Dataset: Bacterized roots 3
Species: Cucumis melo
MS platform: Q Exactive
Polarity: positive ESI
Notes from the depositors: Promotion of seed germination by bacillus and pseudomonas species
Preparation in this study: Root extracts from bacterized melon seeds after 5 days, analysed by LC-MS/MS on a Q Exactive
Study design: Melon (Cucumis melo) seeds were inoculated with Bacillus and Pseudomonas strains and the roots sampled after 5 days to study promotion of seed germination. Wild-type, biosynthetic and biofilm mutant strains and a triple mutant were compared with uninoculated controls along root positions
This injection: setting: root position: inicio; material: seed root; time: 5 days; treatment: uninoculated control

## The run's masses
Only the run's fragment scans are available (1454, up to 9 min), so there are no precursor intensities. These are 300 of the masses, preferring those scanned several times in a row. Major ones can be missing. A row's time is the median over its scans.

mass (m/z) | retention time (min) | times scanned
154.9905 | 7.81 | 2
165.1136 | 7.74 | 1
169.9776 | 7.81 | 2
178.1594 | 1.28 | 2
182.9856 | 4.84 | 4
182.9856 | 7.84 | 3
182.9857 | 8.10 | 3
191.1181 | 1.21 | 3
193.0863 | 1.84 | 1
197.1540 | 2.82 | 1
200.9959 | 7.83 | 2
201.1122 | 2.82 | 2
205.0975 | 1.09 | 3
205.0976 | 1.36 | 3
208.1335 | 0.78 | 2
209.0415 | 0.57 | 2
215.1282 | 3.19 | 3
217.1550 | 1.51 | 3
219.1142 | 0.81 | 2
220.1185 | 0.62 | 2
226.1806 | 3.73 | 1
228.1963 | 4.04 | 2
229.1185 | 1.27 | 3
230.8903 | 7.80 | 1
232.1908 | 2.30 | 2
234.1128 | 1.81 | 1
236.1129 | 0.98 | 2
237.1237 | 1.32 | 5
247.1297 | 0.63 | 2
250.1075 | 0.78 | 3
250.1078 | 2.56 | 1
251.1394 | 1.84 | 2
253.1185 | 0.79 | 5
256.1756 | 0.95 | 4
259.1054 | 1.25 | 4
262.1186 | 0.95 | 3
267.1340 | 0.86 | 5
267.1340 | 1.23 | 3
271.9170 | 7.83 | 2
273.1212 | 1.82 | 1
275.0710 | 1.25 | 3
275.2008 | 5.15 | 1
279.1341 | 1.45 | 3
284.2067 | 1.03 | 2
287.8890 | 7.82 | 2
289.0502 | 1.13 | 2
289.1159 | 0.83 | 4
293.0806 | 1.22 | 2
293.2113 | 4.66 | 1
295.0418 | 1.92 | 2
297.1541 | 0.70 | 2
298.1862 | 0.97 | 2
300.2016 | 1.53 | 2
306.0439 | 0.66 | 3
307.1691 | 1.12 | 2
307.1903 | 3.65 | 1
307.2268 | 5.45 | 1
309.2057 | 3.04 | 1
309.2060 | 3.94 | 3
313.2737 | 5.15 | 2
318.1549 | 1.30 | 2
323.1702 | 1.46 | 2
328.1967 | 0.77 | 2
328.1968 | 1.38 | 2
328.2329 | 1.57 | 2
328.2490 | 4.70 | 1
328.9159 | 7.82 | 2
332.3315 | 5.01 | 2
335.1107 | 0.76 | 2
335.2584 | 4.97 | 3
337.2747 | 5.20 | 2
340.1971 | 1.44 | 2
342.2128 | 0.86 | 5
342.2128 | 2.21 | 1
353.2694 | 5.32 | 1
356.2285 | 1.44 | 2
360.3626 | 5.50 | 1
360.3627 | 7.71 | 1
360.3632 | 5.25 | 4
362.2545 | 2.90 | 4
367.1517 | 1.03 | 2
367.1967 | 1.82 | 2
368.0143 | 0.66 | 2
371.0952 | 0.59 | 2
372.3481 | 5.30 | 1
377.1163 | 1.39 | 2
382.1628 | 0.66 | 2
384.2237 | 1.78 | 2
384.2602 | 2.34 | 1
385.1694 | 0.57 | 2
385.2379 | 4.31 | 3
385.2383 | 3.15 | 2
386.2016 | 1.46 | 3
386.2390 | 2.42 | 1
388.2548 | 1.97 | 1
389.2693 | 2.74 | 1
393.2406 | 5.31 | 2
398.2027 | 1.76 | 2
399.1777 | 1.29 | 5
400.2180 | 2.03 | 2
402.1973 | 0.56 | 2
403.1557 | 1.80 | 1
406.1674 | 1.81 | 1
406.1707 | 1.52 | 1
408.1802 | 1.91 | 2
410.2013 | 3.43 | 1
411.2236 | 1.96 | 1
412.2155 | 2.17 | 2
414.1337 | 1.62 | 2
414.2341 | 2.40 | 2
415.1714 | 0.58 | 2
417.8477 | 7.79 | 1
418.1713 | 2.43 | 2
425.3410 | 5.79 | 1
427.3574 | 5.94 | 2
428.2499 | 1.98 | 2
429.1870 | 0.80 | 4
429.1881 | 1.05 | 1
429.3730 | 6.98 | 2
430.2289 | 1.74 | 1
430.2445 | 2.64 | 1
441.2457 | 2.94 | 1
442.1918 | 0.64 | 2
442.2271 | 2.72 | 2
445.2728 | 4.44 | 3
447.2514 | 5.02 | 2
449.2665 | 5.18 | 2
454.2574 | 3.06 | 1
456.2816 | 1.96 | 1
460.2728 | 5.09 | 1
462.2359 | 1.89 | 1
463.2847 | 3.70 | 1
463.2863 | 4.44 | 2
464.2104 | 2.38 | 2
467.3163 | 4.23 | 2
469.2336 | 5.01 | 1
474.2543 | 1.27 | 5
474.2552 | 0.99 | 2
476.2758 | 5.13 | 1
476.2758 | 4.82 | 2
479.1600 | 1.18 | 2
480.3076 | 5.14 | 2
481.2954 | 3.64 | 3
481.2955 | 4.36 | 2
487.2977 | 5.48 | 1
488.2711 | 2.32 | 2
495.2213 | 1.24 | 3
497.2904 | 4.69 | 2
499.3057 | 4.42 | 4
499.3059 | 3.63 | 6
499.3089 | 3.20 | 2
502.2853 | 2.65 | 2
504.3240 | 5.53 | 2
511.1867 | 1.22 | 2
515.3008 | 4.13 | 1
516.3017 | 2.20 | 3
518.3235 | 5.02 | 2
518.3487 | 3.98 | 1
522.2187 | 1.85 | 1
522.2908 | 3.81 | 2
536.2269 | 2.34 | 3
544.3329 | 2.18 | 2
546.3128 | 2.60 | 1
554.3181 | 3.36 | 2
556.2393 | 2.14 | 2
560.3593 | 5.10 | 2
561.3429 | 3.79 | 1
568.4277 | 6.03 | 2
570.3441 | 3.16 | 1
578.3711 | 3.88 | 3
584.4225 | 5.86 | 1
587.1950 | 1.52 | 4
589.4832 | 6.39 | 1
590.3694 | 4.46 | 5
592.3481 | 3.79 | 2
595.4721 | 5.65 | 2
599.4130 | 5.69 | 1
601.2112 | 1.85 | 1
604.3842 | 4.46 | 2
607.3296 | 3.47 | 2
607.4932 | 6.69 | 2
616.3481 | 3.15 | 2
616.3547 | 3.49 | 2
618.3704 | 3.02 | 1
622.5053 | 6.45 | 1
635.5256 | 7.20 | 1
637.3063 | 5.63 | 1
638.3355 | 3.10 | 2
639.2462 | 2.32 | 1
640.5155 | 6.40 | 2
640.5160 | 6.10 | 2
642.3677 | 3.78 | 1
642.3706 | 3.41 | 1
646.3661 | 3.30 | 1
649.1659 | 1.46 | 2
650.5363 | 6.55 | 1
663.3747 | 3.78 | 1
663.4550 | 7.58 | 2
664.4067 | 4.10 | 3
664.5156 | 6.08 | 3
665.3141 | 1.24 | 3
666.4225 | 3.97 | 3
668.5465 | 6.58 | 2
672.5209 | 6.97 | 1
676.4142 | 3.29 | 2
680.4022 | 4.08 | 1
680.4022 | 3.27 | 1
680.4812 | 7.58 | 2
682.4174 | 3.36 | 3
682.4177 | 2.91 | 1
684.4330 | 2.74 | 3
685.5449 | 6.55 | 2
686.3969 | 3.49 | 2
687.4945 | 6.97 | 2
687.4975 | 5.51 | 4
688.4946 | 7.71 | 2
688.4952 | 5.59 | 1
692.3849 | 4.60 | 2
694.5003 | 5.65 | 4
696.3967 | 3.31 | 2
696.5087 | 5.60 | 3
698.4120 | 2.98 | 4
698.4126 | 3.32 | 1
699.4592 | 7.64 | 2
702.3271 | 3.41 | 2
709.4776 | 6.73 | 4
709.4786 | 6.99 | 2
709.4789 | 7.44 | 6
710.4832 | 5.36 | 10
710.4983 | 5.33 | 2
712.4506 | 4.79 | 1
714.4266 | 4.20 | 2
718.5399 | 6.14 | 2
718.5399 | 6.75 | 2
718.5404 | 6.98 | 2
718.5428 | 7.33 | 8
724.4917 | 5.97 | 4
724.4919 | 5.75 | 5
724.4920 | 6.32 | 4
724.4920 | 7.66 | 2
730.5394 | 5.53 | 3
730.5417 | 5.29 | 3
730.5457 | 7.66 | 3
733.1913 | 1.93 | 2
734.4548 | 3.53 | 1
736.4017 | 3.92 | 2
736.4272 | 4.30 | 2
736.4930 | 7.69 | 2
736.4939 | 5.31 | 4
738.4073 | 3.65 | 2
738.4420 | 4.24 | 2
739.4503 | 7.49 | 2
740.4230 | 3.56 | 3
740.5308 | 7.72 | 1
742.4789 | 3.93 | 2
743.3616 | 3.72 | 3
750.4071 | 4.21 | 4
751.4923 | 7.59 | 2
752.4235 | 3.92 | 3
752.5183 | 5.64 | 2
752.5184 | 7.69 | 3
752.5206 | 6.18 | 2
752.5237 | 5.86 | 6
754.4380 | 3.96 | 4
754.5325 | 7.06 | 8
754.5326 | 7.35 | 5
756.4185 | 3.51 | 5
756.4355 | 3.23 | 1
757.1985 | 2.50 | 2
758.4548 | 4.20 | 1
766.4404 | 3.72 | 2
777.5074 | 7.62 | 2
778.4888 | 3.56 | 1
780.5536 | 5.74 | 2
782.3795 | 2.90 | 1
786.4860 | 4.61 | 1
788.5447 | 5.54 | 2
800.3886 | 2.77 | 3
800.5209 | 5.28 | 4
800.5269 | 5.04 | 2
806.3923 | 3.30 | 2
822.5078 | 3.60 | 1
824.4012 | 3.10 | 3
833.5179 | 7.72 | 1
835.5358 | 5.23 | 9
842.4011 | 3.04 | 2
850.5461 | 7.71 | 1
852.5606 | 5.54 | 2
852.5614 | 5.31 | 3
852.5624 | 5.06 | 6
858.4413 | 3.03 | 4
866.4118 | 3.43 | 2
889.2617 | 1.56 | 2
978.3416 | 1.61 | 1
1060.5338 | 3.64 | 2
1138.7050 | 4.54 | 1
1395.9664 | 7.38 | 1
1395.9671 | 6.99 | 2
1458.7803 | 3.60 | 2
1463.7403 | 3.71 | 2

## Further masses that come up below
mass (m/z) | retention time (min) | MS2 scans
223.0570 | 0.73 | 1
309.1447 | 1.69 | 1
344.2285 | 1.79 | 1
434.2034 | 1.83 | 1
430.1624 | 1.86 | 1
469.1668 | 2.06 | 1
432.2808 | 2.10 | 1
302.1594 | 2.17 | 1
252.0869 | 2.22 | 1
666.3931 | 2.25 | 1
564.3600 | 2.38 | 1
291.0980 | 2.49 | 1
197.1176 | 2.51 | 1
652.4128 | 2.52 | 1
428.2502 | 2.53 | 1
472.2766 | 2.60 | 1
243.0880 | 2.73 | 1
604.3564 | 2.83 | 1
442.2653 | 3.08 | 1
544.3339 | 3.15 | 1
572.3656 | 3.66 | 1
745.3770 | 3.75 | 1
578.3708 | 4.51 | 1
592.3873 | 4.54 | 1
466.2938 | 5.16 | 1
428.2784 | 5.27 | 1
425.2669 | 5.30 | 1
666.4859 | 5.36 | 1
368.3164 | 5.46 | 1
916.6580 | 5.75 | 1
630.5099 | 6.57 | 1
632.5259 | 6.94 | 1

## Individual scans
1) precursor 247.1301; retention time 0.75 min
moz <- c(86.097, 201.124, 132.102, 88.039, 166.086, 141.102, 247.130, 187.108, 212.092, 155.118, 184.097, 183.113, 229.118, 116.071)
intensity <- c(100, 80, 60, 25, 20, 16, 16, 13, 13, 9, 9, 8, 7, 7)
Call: The precursor loses CH2O2 (formic acid (or H2O + CO)) to 201.124. Characteristic ions: 86.097 leucine/isoleucine immonium. [M+H]+ of C10H18N2O5. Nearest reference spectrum aspartylleucine, CC(C)CC(NC(=O)C(N)CC(=O)O)C(=O)O; the fit is partial, so an isomer is as likely. Class: Carboxylic acids and derivatives.

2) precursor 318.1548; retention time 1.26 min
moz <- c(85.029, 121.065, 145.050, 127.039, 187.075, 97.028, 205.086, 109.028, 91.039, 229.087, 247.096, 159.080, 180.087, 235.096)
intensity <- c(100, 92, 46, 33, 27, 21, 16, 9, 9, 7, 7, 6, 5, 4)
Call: Peaks explained: 121.065 C8H9O+, 85.029 C4H5O2+. Putatively Salidroside (C14H20O7, [M+NH4]+): OCC1OC(OCCc2ccc(O)cc2)C(O)C(O)C1O The spectrum does not separate it from 2-[4-(2-hydroxyethyl)phenoxy]-6-(hydroxymethyl)oxane-3,4,5-triol (OCCc1ccc(OC2OC(CO)C(O)C(O)C2O)cc1). Class: Organic oxygen compounds / Organooxygen compounds.

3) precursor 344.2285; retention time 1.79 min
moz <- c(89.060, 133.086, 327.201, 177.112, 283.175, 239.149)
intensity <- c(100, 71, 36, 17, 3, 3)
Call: Assigned product ions: 327.201 C14H31O8+, 177.112 C8H17O4+, 133.086 C6H13O3+, 89.060 C4H9O2+. C14H30O8, seen as [M+NH4]+; assigned to heptaethylene glycol, OCCOCCOCCOCCOCCOCCOCCO. (p = 0.96). Likely class: Organooxygen compounds.
Candidates for C14H30O8 [M+NH4]+, with the chance of each: 0.96 heptaethylene glycol, OCCOCCOCCOCCOCCOCCOCCO; 0.04 something else

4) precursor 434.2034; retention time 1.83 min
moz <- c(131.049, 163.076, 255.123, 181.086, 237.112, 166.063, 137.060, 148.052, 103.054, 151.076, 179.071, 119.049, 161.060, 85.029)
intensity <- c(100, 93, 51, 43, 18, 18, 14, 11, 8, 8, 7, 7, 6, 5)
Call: Assigned ions: 255.123 C13H19O5+, 181.086 C10H13O3+, 163.076 C10H11O2+, 131.049 C9H7O+. [M+NH4]+ of C19H28O10; a weak lead is COc1cc(C=CCO)ccc1OC(CO)COC1OC(CO)C(O)C(O)C1O or something close to it. (p = 0.52).
Candidates for C19H28O10 [M+NH4]+, with the chance of each: 0.28 COc1cc(C=CCO)ccc1OC(CO)COC1OC(CO)C(O)C(O)C1O; 0.13 COc1cc(C=CCOC(CO)COC2OC(CO)C(O)C(O)C2O)ccc1O; 0.59 something else

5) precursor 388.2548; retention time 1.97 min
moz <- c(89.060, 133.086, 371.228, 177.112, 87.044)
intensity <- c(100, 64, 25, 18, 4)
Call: Peaks explained: 371.228 C16H35O9+, 133.086 C6H13O3+, 89.060 C4H9O2+. C16H34O9, seen as [M+NH4]+; assigned to Octaethylene glycol, OCCOCCOCCOCCOCCOCCOCCOCCO. (p = 0.91). Likely class: Organooxygen compounds.
Candidates for C16H34O9 [M+NH4]+, with the chance of each: 0.91 Octaethylene glycol, OCCOCCOCCOCCOCCOCCOCCOCCO; 0.09 something else

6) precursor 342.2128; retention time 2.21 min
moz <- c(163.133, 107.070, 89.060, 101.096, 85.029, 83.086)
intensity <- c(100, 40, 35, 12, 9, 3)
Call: Assigned product ions: 163.133 C8H19O3+, 107.070 C4H11O3+, 101.096 C6H13O+, 89.060 C4H9O2+. [M+NH4]+ of C14H28O8; probably CCCCOCCOCCOC1OC(CO)C(O)C(O)C1O or a near isomer. (p = 0.74) Likely class: Organooxygen compounds.

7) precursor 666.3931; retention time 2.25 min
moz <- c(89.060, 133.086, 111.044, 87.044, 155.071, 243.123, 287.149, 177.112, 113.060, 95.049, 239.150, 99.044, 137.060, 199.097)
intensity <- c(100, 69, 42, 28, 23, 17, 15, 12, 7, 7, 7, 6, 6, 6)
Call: [2M+NH4]+ of C14H28O8; a weak lead is CCCCOCCOCCOC1OC(CO)C(O)C(O)C1O or something close to it. (p = 0.61) Likely class: Organooxygen compounds. Another ion of the same compound would help confirm this.

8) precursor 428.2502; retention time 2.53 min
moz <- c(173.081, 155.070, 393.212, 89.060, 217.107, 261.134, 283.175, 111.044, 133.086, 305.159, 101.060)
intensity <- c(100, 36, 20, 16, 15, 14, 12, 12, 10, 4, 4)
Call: Mass differences fit H2O + NH3 to 393.212. Peaks explained: 393.212 C18H33O9+, 173.081 C8H13O4+, 155.070 C8H11O3+, 89.060 C4H9O2+. [M+NH4]+ of C18H34O10; a weak lead is O=C(O)CCCCC(=O)OCCOCCOCCOCCOCCOCCO or something close to it. (p = 0.52).
Candidates for C18H34O10 [M+NH4]+, with the chance of each: 0.38 O=C(O)CCCCC(=O)OCCOCCOCCOCCOCCOCCO; 0.62 something else

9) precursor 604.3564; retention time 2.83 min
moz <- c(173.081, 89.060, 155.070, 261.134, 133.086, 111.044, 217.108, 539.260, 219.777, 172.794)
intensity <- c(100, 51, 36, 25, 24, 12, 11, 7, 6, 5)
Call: Peaks explained: 261.134 C12H21O6+, 173.081 C8H13O4+, 155.070 C8H11O3+, 133.086 C6H13O3+, 111.044 C6H7O2+, 89.060 C4H9O2+. [M+NH4]+ of C26H50O14; a weak lead is O=C(O)CCCCC(=O)OCCOCCOCCOCCOCCOCCOCCOCCOCCOCCO or something close to it. (p = 0.51).
Candidates for C26H50O14 [M+NH4]+, with the chance of each: 0.43 O=C(O)CCCCC(=O)OCCOCCOCCOCCOCCOCCOCCOCCOCCOCCO; 0.57 something else

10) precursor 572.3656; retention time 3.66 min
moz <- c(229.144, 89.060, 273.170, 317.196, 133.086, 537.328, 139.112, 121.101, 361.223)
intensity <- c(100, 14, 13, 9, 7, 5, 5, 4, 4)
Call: Tentatively O=C(CCCCCCCCC(=O)OCCOCCOCCOCCO)OCCOCCOCCOCCO (C26H50O12, [M+NH4]+). (p = 0.67).
Candidates for C26H50O12 [M+NH4]+, with the chance of each: 0.67 O=C(CCCCCCCCC(=O)OCCOCCOCCOCCO)OCCOCCOCCOCCO; 0.33 something else

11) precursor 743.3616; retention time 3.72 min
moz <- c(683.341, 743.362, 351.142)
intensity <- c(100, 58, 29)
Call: Mass differences fit C2H4O2 to 683.341. [M+Na]+ of C38H56O13; probably Cucurbitacin B 2-O-beta-D-glucoside, CC(=O)OC(C)(C)C=CC(=O)C(C)(O)C1C(O)CC2(C)C3CC=C4C(CC(OC5OC(CO)C(O)C(O)C5O)C(=O)C4(C)C)C3(C)C(=O)CC12C or a near isomer. (p = 0.87). Likely class: Steroids and steroid derivatives.
Candidates for C38H56O13 [M+Na]+, with the chance of each: 0.49 Cucurbitacin B 2-O-beta-D-glucoside, CC(=O)OC(C)(C)C=CC(=O)C(C)(O)C1C(O)CC2(C)C3CC=C4C(CC(OC5OC(CO)C(O)C(O)C5O)C(=O)C4(C)C)C3(C)C(=O)CC12C; 0.05 CC(=O)OC(C)(C)C=CC(=O)C(C)(O)C1C(OC2OC(CO)C(O)C(O)C2O)CC2(C)C3CC=C4C(CC(O)C(=O)C4(C)C)C3(C)C(=O)CC12C; 0.05 CC(=O)OC(C)(C)C=CC(=O)C(C)(O)C1C(O)CC2(C)C3CC=C4C(CC5OC6OC(CO)C(O)C(O)C6OC5(O)C4(C)C)C3(C)C(=O)CC12C; 0.41 something else

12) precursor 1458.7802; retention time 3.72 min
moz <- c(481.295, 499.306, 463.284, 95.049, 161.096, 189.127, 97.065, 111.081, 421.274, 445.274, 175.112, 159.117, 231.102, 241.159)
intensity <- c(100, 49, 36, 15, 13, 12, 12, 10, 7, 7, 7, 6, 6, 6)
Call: [2M+NH4]+ of C38H56O13; a weak lead is Cucurbitacin B 2-O-beta-D-glucoside, CC(=O)OC(C)(C)C=CC(=O)C(C)(O)C1C(O)CC2(C)C3CC=C4C(CC(OC5OC(CO)C(O)C(O)C5O)C(=O)C4(C)C)C3(C)C(=O)CC12C or something close to it. (p = 0.69) Likely class: Steroids and steroid derivatives. Another ion of the same compound would help confirm this.

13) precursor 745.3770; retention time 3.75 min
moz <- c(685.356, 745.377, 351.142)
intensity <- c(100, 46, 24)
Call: Mass differences fit C2H4O2 to 685.356. Fragment formulas: 685.356 C36H54NaO11+, 351.142 C16H24NaO7+. [M+Na]+ of C38H58O13; probably Arvenin II, CC(=O)OC(C)(C)CCC(=O)C(C)(O)C1C(O)CC2(C)C3CC=C4C(CC(OC5OC(CO)C(O)C(O)C5O)C(=O)C4(C)C)C3(C)C(=O)CC12C or a near isomer. (p = 0.79). Likely class: Steroids and steroid derivatives.
Candidates for C38H58O13 [M+Na]+, with the chance of each: 0.45 Arvenin II, CC(=O)OC(C)(C)CCC(=O)C(C)(O)C1C(O)CC2(C)C3CC=C4C(CC(OC5OC(CO)C(O)C(O)C5O)C(=O)C4(C)C)C3(C)C(=O)CC12C; 0.55 something else

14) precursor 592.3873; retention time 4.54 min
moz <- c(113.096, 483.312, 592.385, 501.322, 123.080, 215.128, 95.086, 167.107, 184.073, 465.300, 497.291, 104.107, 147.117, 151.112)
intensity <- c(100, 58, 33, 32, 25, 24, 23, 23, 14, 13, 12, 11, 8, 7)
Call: Peaks explained: 483.312 C30H43O5+, 113.096 C7H13O+. Tentatively CCC(=O)OC(C)(C)CCC(=O)C(C)(O)C1C(O)CC2(C)C3CC=C4C(CC(O)C(=O)C4(C)C)C3(C)C(=O)CC12C (C33H50O8, [M+NH4]+). (p = 0.63). Likely class: Steroids and steroid derivatives.
Candidates for C33H50O8 [M+NH4]+, with the chance of each: 0.63 CCC(=O)OC(C)(C)CCC(=O)C(C)(O)C1C(O)CC2(C)C3CC=C4C(CC(O)C(=O)C4(C)C)C3(C)C(=O)CC12C; 0.37 something else

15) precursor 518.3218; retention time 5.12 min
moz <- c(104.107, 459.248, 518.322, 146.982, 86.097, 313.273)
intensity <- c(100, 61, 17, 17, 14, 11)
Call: Neutral losses: C3H9N (trimethylamine) to 459.248. Marker ions: 104.107 choline. C24H50NO7P, seen as [M+Na]+: LPC 16:0. Class: lysophosphatidylcholine.

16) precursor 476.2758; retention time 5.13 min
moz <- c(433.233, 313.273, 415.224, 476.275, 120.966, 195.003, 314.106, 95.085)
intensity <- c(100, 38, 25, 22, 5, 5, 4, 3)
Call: Fragment formulas: 433.233 C19H39NaO7P+, 313.273 C19H37O3+. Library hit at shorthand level: LPE 16:0 | C21H44NO7P | [M+Na]+. Belongs to lysophosphatidylethanolamine.

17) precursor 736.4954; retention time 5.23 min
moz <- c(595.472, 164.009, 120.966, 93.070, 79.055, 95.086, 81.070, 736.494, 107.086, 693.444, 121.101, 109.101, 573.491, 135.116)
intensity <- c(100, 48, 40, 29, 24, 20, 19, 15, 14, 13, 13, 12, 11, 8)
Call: Fragment formulas: 95.086 C7H11+, 93.070 C7H9+, 79.055 C6H7+. [M+H]+ of PE 36:6, C41H70NO8P (rule-based lipid annotation).

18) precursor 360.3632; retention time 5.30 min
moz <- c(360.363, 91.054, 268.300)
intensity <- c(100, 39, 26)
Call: Assigned ions: 268.300 C18H38N+, 91.054 C7H7+. [M]+ of C25H46N: Cetalkonium, CCCCCCCCCCCCCCCC[N+](C)(C)Cc1ccccc1, or an isomer much like it. (p = 0.95). Likely class: Benzene and substituted derivatives.
Candidates for C25H46N [M]+, with the chance of each: 0.48 Cetalkonium, CCCCCCCCCCCCCCCC[N+](C)(C)Cc1ccccc1; 0.52 something else

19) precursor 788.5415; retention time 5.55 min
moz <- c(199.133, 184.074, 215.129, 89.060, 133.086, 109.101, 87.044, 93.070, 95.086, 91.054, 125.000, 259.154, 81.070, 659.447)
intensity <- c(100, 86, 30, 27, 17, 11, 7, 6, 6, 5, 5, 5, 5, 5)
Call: Assigned product ions: 199.133 C11H19O3+, 184.074 C5H15NO4P+. Likely the lipid PS 36:2 (C42H78NO10P, [M+H]+). (p = 0.75)

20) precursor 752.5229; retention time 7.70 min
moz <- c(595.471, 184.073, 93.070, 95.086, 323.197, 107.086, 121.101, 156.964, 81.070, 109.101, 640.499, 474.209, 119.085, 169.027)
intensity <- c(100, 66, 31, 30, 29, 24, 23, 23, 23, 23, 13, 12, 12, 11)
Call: [M+H]+ of PC 34:5, C42H74NO8P (rule-based lipid annotation). Sum composition; the individual chains are not resolved.

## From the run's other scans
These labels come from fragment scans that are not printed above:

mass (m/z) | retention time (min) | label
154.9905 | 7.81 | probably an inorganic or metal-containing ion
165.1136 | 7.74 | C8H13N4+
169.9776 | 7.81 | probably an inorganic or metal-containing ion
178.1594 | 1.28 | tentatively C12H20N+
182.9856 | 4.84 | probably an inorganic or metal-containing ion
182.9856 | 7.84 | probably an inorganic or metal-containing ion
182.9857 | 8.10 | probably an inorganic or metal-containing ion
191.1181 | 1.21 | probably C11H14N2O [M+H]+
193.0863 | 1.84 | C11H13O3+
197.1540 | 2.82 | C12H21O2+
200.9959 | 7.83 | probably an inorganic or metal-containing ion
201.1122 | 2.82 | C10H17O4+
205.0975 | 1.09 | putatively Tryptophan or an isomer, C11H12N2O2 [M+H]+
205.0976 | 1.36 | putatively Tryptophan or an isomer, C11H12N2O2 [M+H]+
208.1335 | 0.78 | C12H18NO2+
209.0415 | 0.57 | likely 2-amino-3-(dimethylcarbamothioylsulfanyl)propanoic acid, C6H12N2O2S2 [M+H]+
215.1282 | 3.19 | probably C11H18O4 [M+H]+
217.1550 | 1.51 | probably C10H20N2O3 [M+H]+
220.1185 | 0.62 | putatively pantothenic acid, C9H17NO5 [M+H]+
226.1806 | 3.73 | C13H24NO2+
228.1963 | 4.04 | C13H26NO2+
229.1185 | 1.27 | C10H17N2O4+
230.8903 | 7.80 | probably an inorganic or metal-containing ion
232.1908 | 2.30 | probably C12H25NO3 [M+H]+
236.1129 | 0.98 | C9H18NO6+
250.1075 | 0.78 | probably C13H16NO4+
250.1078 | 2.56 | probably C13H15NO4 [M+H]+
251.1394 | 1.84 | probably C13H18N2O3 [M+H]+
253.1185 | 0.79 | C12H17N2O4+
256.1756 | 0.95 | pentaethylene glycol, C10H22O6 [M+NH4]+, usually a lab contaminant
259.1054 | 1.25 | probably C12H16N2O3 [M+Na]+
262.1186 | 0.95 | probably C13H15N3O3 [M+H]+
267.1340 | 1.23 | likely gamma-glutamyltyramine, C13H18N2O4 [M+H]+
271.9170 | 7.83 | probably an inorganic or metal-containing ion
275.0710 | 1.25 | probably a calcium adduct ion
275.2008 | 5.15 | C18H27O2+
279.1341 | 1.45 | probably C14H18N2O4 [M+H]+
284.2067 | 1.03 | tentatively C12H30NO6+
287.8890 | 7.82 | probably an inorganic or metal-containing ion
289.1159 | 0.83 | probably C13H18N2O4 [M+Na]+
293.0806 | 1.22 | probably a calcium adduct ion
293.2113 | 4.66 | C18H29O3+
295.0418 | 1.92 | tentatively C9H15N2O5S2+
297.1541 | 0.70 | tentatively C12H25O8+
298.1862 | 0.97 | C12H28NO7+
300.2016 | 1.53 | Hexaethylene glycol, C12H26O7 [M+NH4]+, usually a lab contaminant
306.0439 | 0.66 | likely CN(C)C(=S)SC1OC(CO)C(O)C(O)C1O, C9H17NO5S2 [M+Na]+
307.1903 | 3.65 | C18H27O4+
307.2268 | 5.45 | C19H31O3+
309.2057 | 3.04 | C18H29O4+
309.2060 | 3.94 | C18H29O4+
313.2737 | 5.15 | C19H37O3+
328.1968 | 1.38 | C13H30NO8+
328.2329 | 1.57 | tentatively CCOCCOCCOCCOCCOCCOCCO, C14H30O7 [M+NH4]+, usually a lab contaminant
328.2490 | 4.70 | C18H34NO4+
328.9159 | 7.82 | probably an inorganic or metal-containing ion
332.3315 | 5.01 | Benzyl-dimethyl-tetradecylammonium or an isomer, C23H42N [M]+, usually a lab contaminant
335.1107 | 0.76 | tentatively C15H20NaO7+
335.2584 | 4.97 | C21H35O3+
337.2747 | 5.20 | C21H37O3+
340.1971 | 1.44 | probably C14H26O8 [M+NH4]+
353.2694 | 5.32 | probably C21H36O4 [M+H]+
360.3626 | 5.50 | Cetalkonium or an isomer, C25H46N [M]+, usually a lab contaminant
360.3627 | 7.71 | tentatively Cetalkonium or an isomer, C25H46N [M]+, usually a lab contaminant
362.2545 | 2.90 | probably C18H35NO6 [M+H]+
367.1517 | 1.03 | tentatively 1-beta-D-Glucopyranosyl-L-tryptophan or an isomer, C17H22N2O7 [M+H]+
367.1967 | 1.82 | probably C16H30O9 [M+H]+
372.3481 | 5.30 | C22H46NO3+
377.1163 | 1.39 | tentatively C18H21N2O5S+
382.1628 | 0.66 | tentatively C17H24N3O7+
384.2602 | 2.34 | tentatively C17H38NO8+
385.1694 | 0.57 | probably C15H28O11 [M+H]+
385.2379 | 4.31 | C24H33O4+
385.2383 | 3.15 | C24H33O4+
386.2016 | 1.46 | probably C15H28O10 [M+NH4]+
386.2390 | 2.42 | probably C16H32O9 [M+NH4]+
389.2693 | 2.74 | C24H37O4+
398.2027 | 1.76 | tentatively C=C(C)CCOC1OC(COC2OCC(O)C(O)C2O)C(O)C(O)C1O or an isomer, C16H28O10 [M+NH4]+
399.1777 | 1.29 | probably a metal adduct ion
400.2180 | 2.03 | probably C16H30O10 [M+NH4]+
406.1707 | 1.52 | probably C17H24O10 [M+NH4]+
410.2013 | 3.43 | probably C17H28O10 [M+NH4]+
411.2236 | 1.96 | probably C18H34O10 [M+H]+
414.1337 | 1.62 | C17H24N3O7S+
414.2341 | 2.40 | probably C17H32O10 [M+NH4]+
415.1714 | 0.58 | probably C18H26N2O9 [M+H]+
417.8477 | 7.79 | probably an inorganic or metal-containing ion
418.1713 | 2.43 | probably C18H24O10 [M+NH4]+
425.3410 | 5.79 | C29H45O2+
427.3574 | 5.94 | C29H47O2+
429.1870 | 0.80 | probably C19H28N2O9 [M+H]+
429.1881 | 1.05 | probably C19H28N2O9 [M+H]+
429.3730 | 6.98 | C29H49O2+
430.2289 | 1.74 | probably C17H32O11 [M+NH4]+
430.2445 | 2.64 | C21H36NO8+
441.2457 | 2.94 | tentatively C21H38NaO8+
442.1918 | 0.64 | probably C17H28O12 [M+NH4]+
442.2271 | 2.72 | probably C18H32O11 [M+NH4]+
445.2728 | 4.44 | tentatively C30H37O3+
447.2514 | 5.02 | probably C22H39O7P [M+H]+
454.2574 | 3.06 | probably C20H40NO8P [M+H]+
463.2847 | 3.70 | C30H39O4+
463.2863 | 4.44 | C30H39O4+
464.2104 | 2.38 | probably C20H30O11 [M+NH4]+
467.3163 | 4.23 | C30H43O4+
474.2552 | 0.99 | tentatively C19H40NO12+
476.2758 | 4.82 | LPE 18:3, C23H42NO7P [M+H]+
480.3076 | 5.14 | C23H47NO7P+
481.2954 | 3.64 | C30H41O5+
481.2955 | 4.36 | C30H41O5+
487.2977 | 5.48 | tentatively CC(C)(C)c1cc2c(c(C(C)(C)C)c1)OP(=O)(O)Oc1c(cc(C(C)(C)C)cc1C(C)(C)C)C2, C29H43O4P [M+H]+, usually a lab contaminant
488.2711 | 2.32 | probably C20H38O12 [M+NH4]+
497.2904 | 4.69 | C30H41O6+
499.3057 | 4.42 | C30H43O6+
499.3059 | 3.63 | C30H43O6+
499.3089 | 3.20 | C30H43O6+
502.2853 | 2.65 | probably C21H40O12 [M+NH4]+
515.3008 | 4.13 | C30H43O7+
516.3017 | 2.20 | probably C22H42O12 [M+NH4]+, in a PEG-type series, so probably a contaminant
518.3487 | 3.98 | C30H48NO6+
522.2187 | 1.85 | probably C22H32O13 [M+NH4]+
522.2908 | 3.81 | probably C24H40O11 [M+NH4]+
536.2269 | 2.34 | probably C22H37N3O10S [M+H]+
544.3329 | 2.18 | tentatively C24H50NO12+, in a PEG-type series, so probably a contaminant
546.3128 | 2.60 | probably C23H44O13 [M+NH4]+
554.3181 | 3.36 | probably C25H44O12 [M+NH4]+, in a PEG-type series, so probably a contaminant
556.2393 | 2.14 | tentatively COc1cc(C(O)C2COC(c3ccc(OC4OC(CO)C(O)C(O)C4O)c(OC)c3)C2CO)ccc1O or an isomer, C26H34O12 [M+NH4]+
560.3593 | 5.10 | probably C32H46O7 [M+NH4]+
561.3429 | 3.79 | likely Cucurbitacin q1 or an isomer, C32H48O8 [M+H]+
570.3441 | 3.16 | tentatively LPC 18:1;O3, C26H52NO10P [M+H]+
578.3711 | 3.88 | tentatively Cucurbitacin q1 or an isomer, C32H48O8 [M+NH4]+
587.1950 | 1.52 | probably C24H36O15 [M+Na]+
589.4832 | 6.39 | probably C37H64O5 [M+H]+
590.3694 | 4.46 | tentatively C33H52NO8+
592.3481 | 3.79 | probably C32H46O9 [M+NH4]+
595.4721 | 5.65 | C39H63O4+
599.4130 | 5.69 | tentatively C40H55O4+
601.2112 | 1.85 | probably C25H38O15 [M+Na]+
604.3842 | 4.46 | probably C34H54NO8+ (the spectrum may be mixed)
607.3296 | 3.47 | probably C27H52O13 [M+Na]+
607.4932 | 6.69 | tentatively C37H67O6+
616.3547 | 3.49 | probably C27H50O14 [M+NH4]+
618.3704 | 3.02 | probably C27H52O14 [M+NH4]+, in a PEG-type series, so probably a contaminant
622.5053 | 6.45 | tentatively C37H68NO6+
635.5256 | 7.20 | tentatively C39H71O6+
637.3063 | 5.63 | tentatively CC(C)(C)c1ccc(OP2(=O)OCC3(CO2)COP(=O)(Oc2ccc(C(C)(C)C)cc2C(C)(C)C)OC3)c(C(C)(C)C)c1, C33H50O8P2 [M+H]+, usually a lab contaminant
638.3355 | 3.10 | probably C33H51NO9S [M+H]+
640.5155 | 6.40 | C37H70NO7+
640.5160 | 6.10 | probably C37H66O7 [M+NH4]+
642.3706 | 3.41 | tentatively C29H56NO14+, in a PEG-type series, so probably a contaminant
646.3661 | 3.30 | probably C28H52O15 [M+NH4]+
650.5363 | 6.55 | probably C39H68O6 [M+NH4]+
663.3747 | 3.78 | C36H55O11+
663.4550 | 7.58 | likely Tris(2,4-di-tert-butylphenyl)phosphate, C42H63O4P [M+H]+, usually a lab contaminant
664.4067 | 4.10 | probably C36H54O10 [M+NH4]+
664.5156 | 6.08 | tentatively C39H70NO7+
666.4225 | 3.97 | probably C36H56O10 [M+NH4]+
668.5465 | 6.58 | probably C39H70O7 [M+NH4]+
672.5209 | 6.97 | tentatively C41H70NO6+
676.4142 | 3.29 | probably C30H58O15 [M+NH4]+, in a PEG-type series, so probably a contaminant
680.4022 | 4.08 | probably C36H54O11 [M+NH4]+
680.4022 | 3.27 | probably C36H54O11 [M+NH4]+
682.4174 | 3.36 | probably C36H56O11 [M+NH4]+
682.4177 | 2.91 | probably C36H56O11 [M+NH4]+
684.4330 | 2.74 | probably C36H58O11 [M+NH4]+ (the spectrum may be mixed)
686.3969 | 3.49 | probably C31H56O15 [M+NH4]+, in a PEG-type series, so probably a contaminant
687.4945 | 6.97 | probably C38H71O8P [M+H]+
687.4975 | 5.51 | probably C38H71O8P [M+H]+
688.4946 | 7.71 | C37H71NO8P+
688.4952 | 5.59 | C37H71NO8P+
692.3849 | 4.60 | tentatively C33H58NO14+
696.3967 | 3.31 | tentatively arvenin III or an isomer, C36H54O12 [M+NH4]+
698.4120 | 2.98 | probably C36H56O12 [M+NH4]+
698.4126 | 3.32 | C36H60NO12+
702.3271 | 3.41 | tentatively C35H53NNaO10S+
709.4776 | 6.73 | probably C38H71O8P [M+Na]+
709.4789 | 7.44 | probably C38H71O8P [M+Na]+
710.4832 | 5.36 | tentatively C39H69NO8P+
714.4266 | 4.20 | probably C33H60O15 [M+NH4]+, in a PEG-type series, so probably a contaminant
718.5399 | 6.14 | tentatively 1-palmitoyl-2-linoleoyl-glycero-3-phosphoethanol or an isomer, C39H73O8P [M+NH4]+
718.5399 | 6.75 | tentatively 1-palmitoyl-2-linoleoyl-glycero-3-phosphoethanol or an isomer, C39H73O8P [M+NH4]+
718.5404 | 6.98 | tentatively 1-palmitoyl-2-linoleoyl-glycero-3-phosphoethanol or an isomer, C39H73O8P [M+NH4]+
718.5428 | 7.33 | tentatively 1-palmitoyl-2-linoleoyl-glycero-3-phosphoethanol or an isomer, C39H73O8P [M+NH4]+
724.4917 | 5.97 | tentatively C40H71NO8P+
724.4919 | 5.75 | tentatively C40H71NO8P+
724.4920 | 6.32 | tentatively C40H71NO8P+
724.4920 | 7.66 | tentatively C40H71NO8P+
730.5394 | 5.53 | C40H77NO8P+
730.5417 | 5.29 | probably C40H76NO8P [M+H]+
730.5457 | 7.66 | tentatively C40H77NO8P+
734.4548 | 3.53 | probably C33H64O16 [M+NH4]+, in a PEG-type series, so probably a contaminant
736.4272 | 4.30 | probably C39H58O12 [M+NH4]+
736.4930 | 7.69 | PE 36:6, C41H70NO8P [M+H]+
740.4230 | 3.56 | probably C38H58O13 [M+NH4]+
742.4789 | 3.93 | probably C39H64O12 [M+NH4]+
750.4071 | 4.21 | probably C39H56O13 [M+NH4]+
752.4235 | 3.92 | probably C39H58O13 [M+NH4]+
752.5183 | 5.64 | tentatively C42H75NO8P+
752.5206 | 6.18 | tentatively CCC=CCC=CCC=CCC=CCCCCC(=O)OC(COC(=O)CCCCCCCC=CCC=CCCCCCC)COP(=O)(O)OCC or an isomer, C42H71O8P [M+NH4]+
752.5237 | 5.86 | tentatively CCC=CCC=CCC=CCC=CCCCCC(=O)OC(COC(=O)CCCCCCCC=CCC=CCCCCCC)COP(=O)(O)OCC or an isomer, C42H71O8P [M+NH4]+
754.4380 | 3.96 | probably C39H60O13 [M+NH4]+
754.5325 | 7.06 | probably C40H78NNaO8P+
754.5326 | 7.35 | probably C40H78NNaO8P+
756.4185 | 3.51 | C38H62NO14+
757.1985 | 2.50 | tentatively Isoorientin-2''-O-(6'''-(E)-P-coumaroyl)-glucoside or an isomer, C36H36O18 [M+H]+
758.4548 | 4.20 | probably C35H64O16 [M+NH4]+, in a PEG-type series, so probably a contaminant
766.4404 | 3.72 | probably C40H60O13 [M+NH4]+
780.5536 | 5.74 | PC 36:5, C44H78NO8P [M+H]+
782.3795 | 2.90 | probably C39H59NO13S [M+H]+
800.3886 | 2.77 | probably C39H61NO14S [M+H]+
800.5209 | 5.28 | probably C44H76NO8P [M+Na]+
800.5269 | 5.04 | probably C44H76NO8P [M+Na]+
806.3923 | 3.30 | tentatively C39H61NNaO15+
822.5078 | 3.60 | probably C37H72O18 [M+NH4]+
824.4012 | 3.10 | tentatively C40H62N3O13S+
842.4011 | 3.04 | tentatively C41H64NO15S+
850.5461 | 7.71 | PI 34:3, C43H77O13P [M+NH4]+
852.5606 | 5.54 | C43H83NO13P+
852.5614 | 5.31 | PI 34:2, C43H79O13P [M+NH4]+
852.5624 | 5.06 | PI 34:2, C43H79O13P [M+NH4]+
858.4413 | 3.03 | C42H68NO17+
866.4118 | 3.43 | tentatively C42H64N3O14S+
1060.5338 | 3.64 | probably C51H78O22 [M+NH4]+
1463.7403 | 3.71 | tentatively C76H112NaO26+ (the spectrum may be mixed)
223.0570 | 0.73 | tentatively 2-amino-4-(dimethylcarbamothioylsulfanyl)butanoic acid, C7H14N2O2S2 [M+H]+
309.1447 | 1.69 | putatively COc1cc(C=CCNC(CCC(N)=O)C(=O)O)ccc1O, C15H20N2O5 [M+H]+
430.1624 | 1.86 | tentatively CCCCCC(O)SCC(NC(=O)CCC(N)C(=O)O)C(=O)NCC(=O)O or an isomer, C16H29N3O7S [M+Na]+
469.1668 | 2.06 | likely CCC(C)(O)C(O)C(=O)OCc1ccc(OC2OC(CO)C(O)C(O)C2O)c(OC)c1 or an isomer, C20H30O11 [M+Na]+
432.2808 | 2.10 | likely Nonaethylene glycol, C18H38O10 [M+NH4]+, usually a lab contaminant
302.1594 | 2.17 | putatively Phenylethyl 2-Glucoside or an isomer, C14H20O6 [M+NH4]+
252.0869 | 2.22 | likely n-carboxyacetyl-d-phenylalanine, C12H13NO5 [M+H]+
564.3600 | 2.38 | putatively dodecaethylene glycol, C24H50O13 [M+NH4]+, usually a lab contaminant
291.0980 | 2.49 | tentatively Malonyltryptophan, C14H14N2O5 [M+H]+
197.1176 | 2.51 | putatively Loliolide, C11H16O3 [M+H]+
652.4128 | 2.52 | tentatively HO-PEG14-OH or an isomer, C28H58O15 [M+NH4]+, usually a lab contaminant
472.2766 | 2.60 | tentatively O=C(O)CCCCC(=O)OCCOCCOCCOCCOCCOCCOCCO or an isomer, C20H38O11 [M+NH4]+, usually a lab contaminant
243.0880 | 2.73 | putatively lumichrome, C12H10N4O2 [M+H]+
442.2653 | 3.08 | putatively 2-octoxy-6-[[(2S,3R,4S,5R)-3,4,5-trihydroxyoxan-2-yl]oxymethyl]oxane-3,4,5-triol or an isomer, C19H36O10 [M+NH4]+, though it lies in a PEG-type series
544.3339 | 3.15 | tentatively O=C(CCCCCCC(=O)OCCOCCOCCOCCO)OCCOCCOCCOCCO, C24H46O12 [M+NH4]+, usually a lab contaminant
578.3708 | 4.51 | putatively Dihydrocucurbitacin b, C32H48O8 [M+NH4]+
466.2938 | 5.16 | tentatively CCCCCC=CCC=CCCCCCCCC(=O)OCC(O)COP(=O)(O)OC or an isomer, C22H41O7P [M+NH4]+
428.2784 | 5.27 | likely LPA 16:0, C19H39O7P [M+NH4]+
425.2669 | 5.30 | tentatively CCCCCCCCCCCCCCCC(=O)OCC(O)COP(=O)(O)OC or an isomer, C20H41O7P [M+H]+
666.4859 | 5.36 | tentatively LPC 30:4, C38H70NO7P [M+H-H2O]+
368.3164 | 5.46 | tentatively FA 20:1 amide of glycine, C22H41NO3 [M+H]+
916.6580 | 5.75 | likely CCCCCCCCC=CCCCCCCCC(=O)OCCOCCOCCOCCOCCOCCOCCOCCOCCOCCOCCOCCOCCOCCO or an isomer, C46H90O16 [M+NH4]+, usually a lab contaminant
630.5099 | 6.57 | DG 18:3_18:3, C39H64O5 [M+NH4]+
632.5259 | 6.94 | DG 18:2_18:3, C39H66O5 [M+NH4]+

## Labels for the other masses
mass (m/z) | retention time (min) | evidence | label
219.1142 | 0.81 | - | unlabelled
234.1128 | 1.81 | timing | probably [M+H-NH3]+ of the molecule that gives 251.1394 (C13H18N2O3)
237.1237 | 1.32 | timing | probably [M+H]+ of the molecule that gives 259.1054 (C12H16N2O3)
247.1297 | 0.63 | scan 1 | tentatively aspartylleucine or an isomer, C10H18N2O5 [M+H]+
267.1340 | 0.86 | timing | probably [M+H]+ of the molecule that gives 289.1159 (C13H18N2O4)
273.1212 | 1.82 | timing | probably [M+Na]+ of the molecule that gives 251.1394 (C13H18N2O3)
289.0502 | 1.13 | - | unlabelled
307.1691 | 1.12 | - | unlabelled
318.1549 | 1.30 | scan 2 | putatively Salidroside or an isomer, C14H20O7 [M+NH4]+
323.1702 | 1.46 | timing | probably [M+H]+ of the molecule that gives 340.1971 (C14H26O8)
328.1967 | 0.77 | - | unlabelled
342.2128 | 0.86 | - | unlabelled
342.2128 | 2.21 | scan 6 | likely CCCCOCCOCCOC1OC(CO)C(O)C(O)C1O or an isomer, C14H28O8 [M+NH4]+, usually a lab contaminant
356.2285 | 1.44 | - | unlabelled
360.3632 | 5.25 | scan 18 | Cetalkonium or an isomer, C25H46N [M]+, usually a lab contaminant
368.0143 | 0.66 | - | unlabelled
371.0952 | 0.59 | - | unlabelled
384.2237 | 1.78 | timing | probably [M+NH4]+ of the molecule that gives 367.1967 (C16H30O9)
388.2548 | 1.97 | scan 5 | Octaethylene glycol, C16H34O9 [M+NH4]+, usually a lab contaminant
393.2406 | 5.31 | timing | probably [M+H-H2O]+ of the molecule that gives 428.2784 (likely LPA 16:0)
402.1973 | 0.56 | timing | probably [M+NH4]+ of the molecule that gives 385.1694 (C15H28O11)
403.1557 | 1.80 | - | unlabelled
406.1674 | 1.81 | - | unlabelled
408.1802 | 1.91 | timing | probably [M+H]+ of the molecule that gives 430.1624 (C16H29N3O7S)
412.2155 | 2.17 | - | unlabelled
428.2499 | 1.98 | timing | probably [M+NH4]+ of the molecule that gives 411.2236 (C18H34O10)
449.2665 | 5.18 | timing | probably [M+H]+ of the molecule that gives 466.2938 (tentatively CCCCCC=CCC=CCCCCCCCC(=O)OCC(O)COP(=O)(O)OC or an isomer)
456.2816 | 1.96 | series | probably an ethoxylated polymer, one of a series 44.026 Da apart in neutral mass
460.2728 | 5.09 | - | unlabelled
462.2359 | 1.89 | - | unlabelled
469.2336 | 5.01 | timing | probably [M+Na]+ of the molecule that gives 447.2514 (C22H39O7P)
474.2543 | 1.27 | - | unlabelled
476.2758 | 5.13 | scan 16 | putatively LPE 16:0, C21H44NO7P [M+Na]+
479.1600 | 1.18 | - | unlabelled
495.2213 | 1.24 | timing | probably [2M+Na]+ of the molecule that gives 259.1054 (C12H16N2O3)
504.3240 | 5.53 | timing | probably [M+NH4]+ of the molecule that gives 487.2977 (C29H43O4P), usually a lab contaminant
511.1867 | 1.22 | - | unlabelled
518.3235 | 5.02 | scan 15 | putatively LPC 16:0, C24H50NO7P [M+Na]+
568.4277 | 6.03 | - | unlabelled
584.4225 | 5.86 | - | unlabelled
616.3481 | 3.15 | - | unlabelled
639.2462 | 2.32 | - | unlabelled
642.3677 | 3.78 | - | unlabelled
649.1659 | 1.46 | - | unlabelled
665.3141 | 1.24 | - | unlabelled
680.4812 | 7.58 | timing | probably [M+NH4]+ of the molecule that gives 663.4550 (likely Tris(2,4-di-tert-butylphenyl)phosphate), usually a lab contaminant
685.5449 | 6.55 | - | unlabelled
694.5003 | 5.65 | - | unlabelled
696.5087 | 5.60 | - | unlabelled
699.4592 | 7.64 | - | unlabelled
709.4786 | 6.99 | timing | probably [M+Na]+ of the molecule that gives 687.4945 (C38H71O8P)
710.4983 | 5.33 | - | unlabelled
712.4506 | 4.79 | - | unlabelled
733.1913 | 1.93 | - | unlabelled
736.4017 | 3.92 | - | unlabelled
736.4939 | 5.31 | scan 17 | PE 36:6, C41H70NO8P [M+H]+
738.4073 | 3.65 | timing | probably [M+NH4]+ of the molecule that gives 743.3616 (likely Cucurbitacin B 2-O-beta-D-glucoside or an isomer)
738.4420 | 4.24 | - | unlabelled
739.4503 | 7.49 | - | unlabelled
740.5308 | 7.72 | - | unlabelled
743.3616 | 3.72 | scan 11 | likely Cucurbitacin B 2-O-beta-D-glucoside or an isomer, C38H56O13 [M+Na]+
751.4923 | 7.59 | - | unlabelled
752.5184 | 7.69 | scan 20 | PC 34:5, C42H74NO8P [M+H]+
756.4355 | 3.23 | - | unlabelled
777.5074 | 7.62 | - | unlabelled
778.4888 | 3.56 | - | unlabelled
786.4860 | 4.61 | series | probably an ethoxylated polymer, one of a series 44.026 Da apart in neutral mass
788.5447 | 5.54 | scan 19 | likely PS 36:2, C42H78NO10P [M+H]+
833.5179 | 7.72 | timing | probably [M+H]+ of the molecule that gives 850.5461 (PI 34:3)
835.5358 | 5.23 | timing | probably [M+H]+ of the molecule that gives 852.5614 (PI 34:2)
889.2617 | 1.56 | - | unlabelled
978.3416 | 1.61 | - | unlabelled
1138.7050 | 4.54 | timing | probably [2M+NH4]+ of the molecule that gives 578.3708 (putatively Dihydrocucurbitacin b)
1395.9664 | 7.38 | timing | probably [2M+Na]+ of the molecule that gives 709.4789 (C38H71O8P)
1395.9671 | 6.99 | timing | probably [2M+Na]+ of the molecule that gives 687.4945 (C38H71O8P)
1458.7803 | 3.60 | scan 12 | tentatively Cucurbitacin B 2-O-beta-D-glucoside or an isomer, C38H56O13 [2M+NH4]+
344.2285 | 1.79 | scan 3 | heptaethylene glycol, C14H30O8 [M+NH4]+, usually a lab contaminant
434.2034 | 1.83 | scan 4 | tentatively COc1cc(C=CCO)ccc1OC(CO)COC1OC(CO)C(O)C(O)C1O or an isomer, C19H28O10 [M+NH4]+
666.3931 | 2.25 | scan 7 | tentatively CCCCOCCOCCOC1OC(CO)C(O)C(O)C1O or an isomer, C14H28O8 [2M+NH4]+, usually a lab contaminant
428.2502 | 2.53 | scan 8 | tentatively O=C(O)CCCCC(=O)OCCOCCOCCOCCOCCOCCO or an isomer, C18H34O10 [M+NH4]+, usually a lab contaminant
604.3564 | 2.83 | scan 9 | tentatively O=C(O)CCCCC(=O)OCCOCCOCCOCCOCCOCCOCCOCCOCCOCCO or an isomer, C26H50O14 [M+NH4]+, usually a lab contaminant
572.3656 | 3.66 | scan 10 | tentatively O=C(CCCCCCCCC(=O)OCCOCCOCCOCCO)OCCOCCOCCOCCO, C26H50O12 [M+NH4]+, usually a lab contaminant
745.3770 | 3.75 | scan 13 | likely Arvenin II or an isomer, C38H58O13 [M+Na]+
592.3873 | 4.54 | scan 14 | tentatively CCC(=O)OC(C)(C)CCC(=O)C(C)(O)C1C(O)CC2(C)C3CC=C4C(CC(O)C(=O)C4(C)C)C3(C)C(=O)CC12C, C33H50O8 [M+NH4]+

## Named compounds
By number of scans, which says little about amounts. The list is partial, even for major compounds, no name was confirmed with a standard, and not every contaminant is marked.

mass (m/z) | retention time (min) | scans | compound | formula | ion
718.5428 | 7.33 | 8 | tentatively 1-palmitoyl-2-linoleoyl-glycero-3-phosphoethanol or an isomer | C39H73O8P | [M+NH4]+
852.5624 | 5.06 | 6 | PI 34:2 | C43H79O13P | [M+NH4]+
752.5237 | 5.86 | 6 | tentatively CCC=CCC=CCC=CCC=CCCCCC(=O)OC(COC(=O)CCCCCCCC=CCC=CCCCCCC)COP(=O)(O)OCC or an isomer | C42H71O8P | [M+NH4]+
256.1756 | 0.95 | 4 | pentaethylene glycol, usually a lab contaminant | C10H22O6 | [M+NH4]+
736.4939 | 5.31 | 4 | PE 36:6 | C41H70NO8P | [M+H]+
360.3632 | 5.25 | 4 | Cetalkonium or an isomer, usually a lab contaminant | C25H46N | [M]+
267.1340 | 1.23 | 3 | likely gamma-glutamyltyramine | C13H18N2O4 | [M+H]+
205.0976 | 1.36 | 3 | putatively Tryptophan or an isomer | C11H12N2O2 | [M+H]+
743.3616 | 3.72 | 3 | likely Cucurbitacin B 2-O-beta-D-glucoside or an isomer | C38H56O13 | [M+Na]+
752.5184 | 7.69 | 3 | PC 34:5 | C42H74NO8P | [M+H]+
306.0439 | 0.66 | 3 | likely CN(C)C(=S)SC1OC(CO)C(O)C(O)C1O | C9H17NO5S2 | [M+Na]+
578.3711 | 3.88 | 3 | tentatively Cucurbitacin q1 or an isomer | C32H48O8 | [M+NH4]+
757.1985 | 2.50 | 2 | tentatively Isoorientin-2''-O-(6'''-(E)-P-coumaroyl)-glucoside or an isomer | C36H36O18 | [M+H]+
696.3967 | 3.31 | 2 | tentatively arvenin III or an isomer | C36H54O12 | [M+NH4]+
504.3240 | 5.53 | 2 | tentatively CC(C)(C)c1cc2c(c(C(C)(C)C)c1)OP(=O)(O)Oc1c(cc(C(C)(C)C)cc1C(C)(C)C)C2, usually a lab contaminant | C29H43O4P | probably [M+NH4]+
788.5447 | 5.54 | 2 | likely PS 36:2 | C42H78NO10P | [M+H]+
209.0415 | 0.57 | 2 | likely 2-amino-3-(dimethylcarbamothioylsulfanyl)propanoic acid | C6H12N2O2S2 | [M+H]+
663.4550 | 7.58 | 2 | likely Tris(2,4-di-tert-butylphenyl)phosphate, usually a lab contaminant | C42H63O4P | [M+H]+
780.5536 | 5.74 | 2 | PC 36:5 | C44H78NO8P | [M+H]+
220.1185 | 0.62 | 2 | putatively pantothenic acid | C9H17NO5 | [M+H]+
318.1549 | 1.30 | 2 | putatively Salidroside or an isomer | C14H20O7 | [M+NH4]+
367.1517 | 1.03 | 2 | tentatively 1-beta-D-Glucopyranosyl-L-tryptophan or an isomer | C17H22N2O7 | [M+H]+
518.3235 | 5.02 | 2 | putatively LPC 16:0 | C24H50NO7P | [M+Na]+
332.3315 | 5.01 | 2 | Benzyl-dimethyl-tetradecylammonium or an isomer, usually a lab contaminant | C23H42N | [M]+
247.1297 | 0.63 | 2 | tentatively aspartylleucine or an isomer | C10H18N2O5 | [M+H]+
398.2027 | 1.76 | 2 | tentatively C=C(C)CCOC1OC(COC2OCC(O)C(O)C2O)C(O)C(O)C1O or an isomer | C16H28O10 | [M+NH4]+
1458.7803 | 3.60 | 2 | tentatively Cucurbitacin B 2-O-beta-D-glucoside or an isomer | C38H56O13 | [2M+NH4]+
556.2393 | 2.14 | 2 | tentatively COc1cc(C(O)C2COC(c3ccc(OC4OC(CO)C(O)C(O)C4O)c(OC)c3)C2CO)ccc1O or an isomer | C26H34O12 | [M+NH4]+
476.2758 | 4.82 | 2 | LPE 18:3 | C23H42NO7P | [M+H]+
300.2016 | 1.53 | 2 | Hexaethylene glycol, usually a lab contaminant | C12H26O7 | [M+NH4]+
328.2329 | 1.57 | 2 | tentatively CCOCCOCCOCCOCCOCCOCCO, usually a lab contaminant | C14H30O7 | [M+NH4]+
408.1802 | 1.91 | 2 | tentatively CCCCCC(O)SCC(NC(=O)CCC(N)C(=O)O)C(=O)NCC(=O)O or an isomer | C16H29N3O7S | probably [M+H]+
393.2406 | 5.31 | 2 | likely LPA 16:0 | C19H39O7P | probably [M+H-H2O]+
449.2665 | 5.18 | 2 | tentatively CCCCCC=CCC=CCCCCCCCC(=O)OCC(O)COP(=O)(O)OC or an isomer | C22H41O7P | probably [M+H]+
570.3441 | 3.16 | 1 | tentatively LPC 18:1;O3 | C26H52NO10P | [M+H]+
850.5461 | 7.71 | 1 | PI 34:3 | C43H77O13P | [M+NH4]+
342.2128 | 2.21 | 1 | likely CCCCOCCOCCOC1OC(CO)C(O)C(O)C1O or an isomer, usually a lab contaminant | C14H28O8 | [M+NH4]+
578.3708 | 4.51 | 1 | putatively Dihydrocucurbitacin b | C32H48O8 | [M+NH4]+
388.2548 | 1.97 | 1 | Octaethylene glycol, usually a lab contaminant | C16H34O9 | [M+NH4]+
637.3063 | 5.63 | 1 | tentatively CC(C)(C)c1ccc(OP2(=O)OCC3(CO2)COP(=O)(Oc2ccc(C(C)(C)C)cc2C(C)(C)C)OC3)c(C(C)(C)C)c1, usually a lab contaminant | C33H50O8P2 | [M+H]+
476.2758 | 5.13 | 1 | putatively LPE 16:0 | C21H44NO7P | [M+Na]+
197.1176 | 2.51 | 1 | putatively Loliolide | C11H16O3 | [M+H]+
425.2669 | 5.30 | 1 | tentatively CCCCCCCCCCCCCCCC(=O)OCC(O)COP(=O)(O)OC or an isomer | C20H41O7P | [M+H]+
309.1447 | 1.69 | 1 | putatively COc1cc(C=CCNC(CCC(N)=O)C(=O)O)ccc1O | C15H20N2O5 | [M+H]+
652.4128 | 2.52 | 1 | tentatively HO-PEG14-OH or an isomer, usually a lab contaminant | C28H58O15 | [M+NH4]+
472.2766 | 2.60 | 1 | tentatively O=C(O)CCCCC(=O)OCCOCCOCCOCCOCCOCCOCCO or an isomer, usually a lab contaminant | C20H38O11 | [M+NH4]+
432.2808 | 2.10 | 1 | likely Nonaethylene glycol, usually a lab contaminant | C18H38O10 | [M+NH4]+
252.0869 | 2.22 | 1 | likely n-carboxyacetyl-d-phenylalanine | C12H13NO5 | [M+H]+
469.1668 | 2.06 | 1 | likely CCC(C)(O)C(O)C(=O)OCc1ccc(OC2OC(CO)C(O)C(O)C2O)c(OC)c1 or an isomer | C20H30O11 | [M+Na]+
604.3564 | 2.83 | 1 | tentatively O=C(O)CCCCC(=O)OCCOCCOCCOCCOCCOCCOCCOCCOCCOCCO or an isomer, usually a lab contaminant | C26H50O14 | [M+NH4]+
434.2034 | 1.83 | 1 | tentatively COc1cc(C=CCO)ccc1OC(CO)COC1OC(CO)C(O)C(O)C1O or an isomer | C19H28O10 | [M+NH4]+
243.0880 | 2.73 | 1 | putatively lumichrome | C12H10N4O2 | [M+H]+
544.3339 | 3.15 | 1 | tentatively O=C(CCCCCCC(=O)OCCOCCOCCOCCO)OCCOCCOCCOCCO, usually a lab contaminant | C24H46O12 | [M+NH4]+
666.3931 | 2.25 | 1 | tentatively CCCCOCCOCCOC1OC(CO)C(O)C(O)C1O or an isomer, usually a lab contaminant | C14H28O8 | [2M+NH4]+
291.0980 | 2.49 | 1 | tentatively Malonyltryptophan | C14H14N2O5 | [M+H]+
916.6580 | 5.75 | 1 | likely CCCCCCCCC=CCCCCCCCC(=O)OCCOCCOCCOCCOCCOCCOCCOCCOCCOCCOCCOCCOCCOCCO or an isomer, usually a lab contaminant | C46H90O16 | [M+NH4]+
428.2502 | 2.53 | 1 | tentatively O=C(O)CCCCC(=O)OCCOCCOCCOCCOCCOCCO or an isomer, usually a lab contaminant | C18H34O10 | [M+NH4]+
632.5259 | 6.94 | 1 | DG 18:2_18:3 | C39H66O5 | [M+NH4]+
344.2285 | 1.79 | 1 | heptaethylene glycol, usually a lab contaminant | C14H30O8 | [M+NH4]+
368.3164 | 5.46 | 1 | tentatively FA 20:1 amide of glycine | C22H41NO3 | [M+H]+
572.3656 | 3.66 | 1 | tentatively O=C(CCCCCCCCC(=O)OCCOCCOCCOCCO)OCCOCCOCCOCCO, usually a lab contaminant | C26H50O12 | [M+NH4]+
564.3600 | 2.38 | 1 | putatively dodecaethylene glycol, usually a lab contaminant | C24H50O13 | [M+NH4]+
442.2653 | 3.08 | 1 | putatively 2-octoxy-6-[[(2S,3R,4S,5R)-3,4,5-trihydroxyoxan-2-yl]oxymethyl]oxane-3,4,5-triol or an isomer | C19H36O10 | [M+NH4]+
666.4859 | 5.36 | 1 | tentatively LPC 30:4 | C38H70NO7P | [M+H-H2O]+
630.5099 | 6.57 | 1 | DG 18:3_18:3 | C39H64O5 | [M+NH4]+
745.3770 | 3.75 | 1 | likely Arvenin II or an isomer | C38H58O13 | [M+Na]+
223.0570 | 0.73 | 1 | tentatively 2-amino-4-(dimethylcarbamothioylsulfanyl)butanoic acid | C7H14N2O2S2 | [M+H]+
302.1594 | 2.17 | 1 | putatively Phenylethyl 2-Glucoside or an isomer | C14H20O6 | [M+NH4]+
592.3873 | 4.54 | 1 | tentatively CCC(=O)OC(C)(C)CCC(=O)C(C)(O)C1C(O)CC2(C)C3CC=C4C(CC(O)C(=O)C4(C)C)C3(C)C(=O)CC12C | C33H50O8 | [M+NH4]+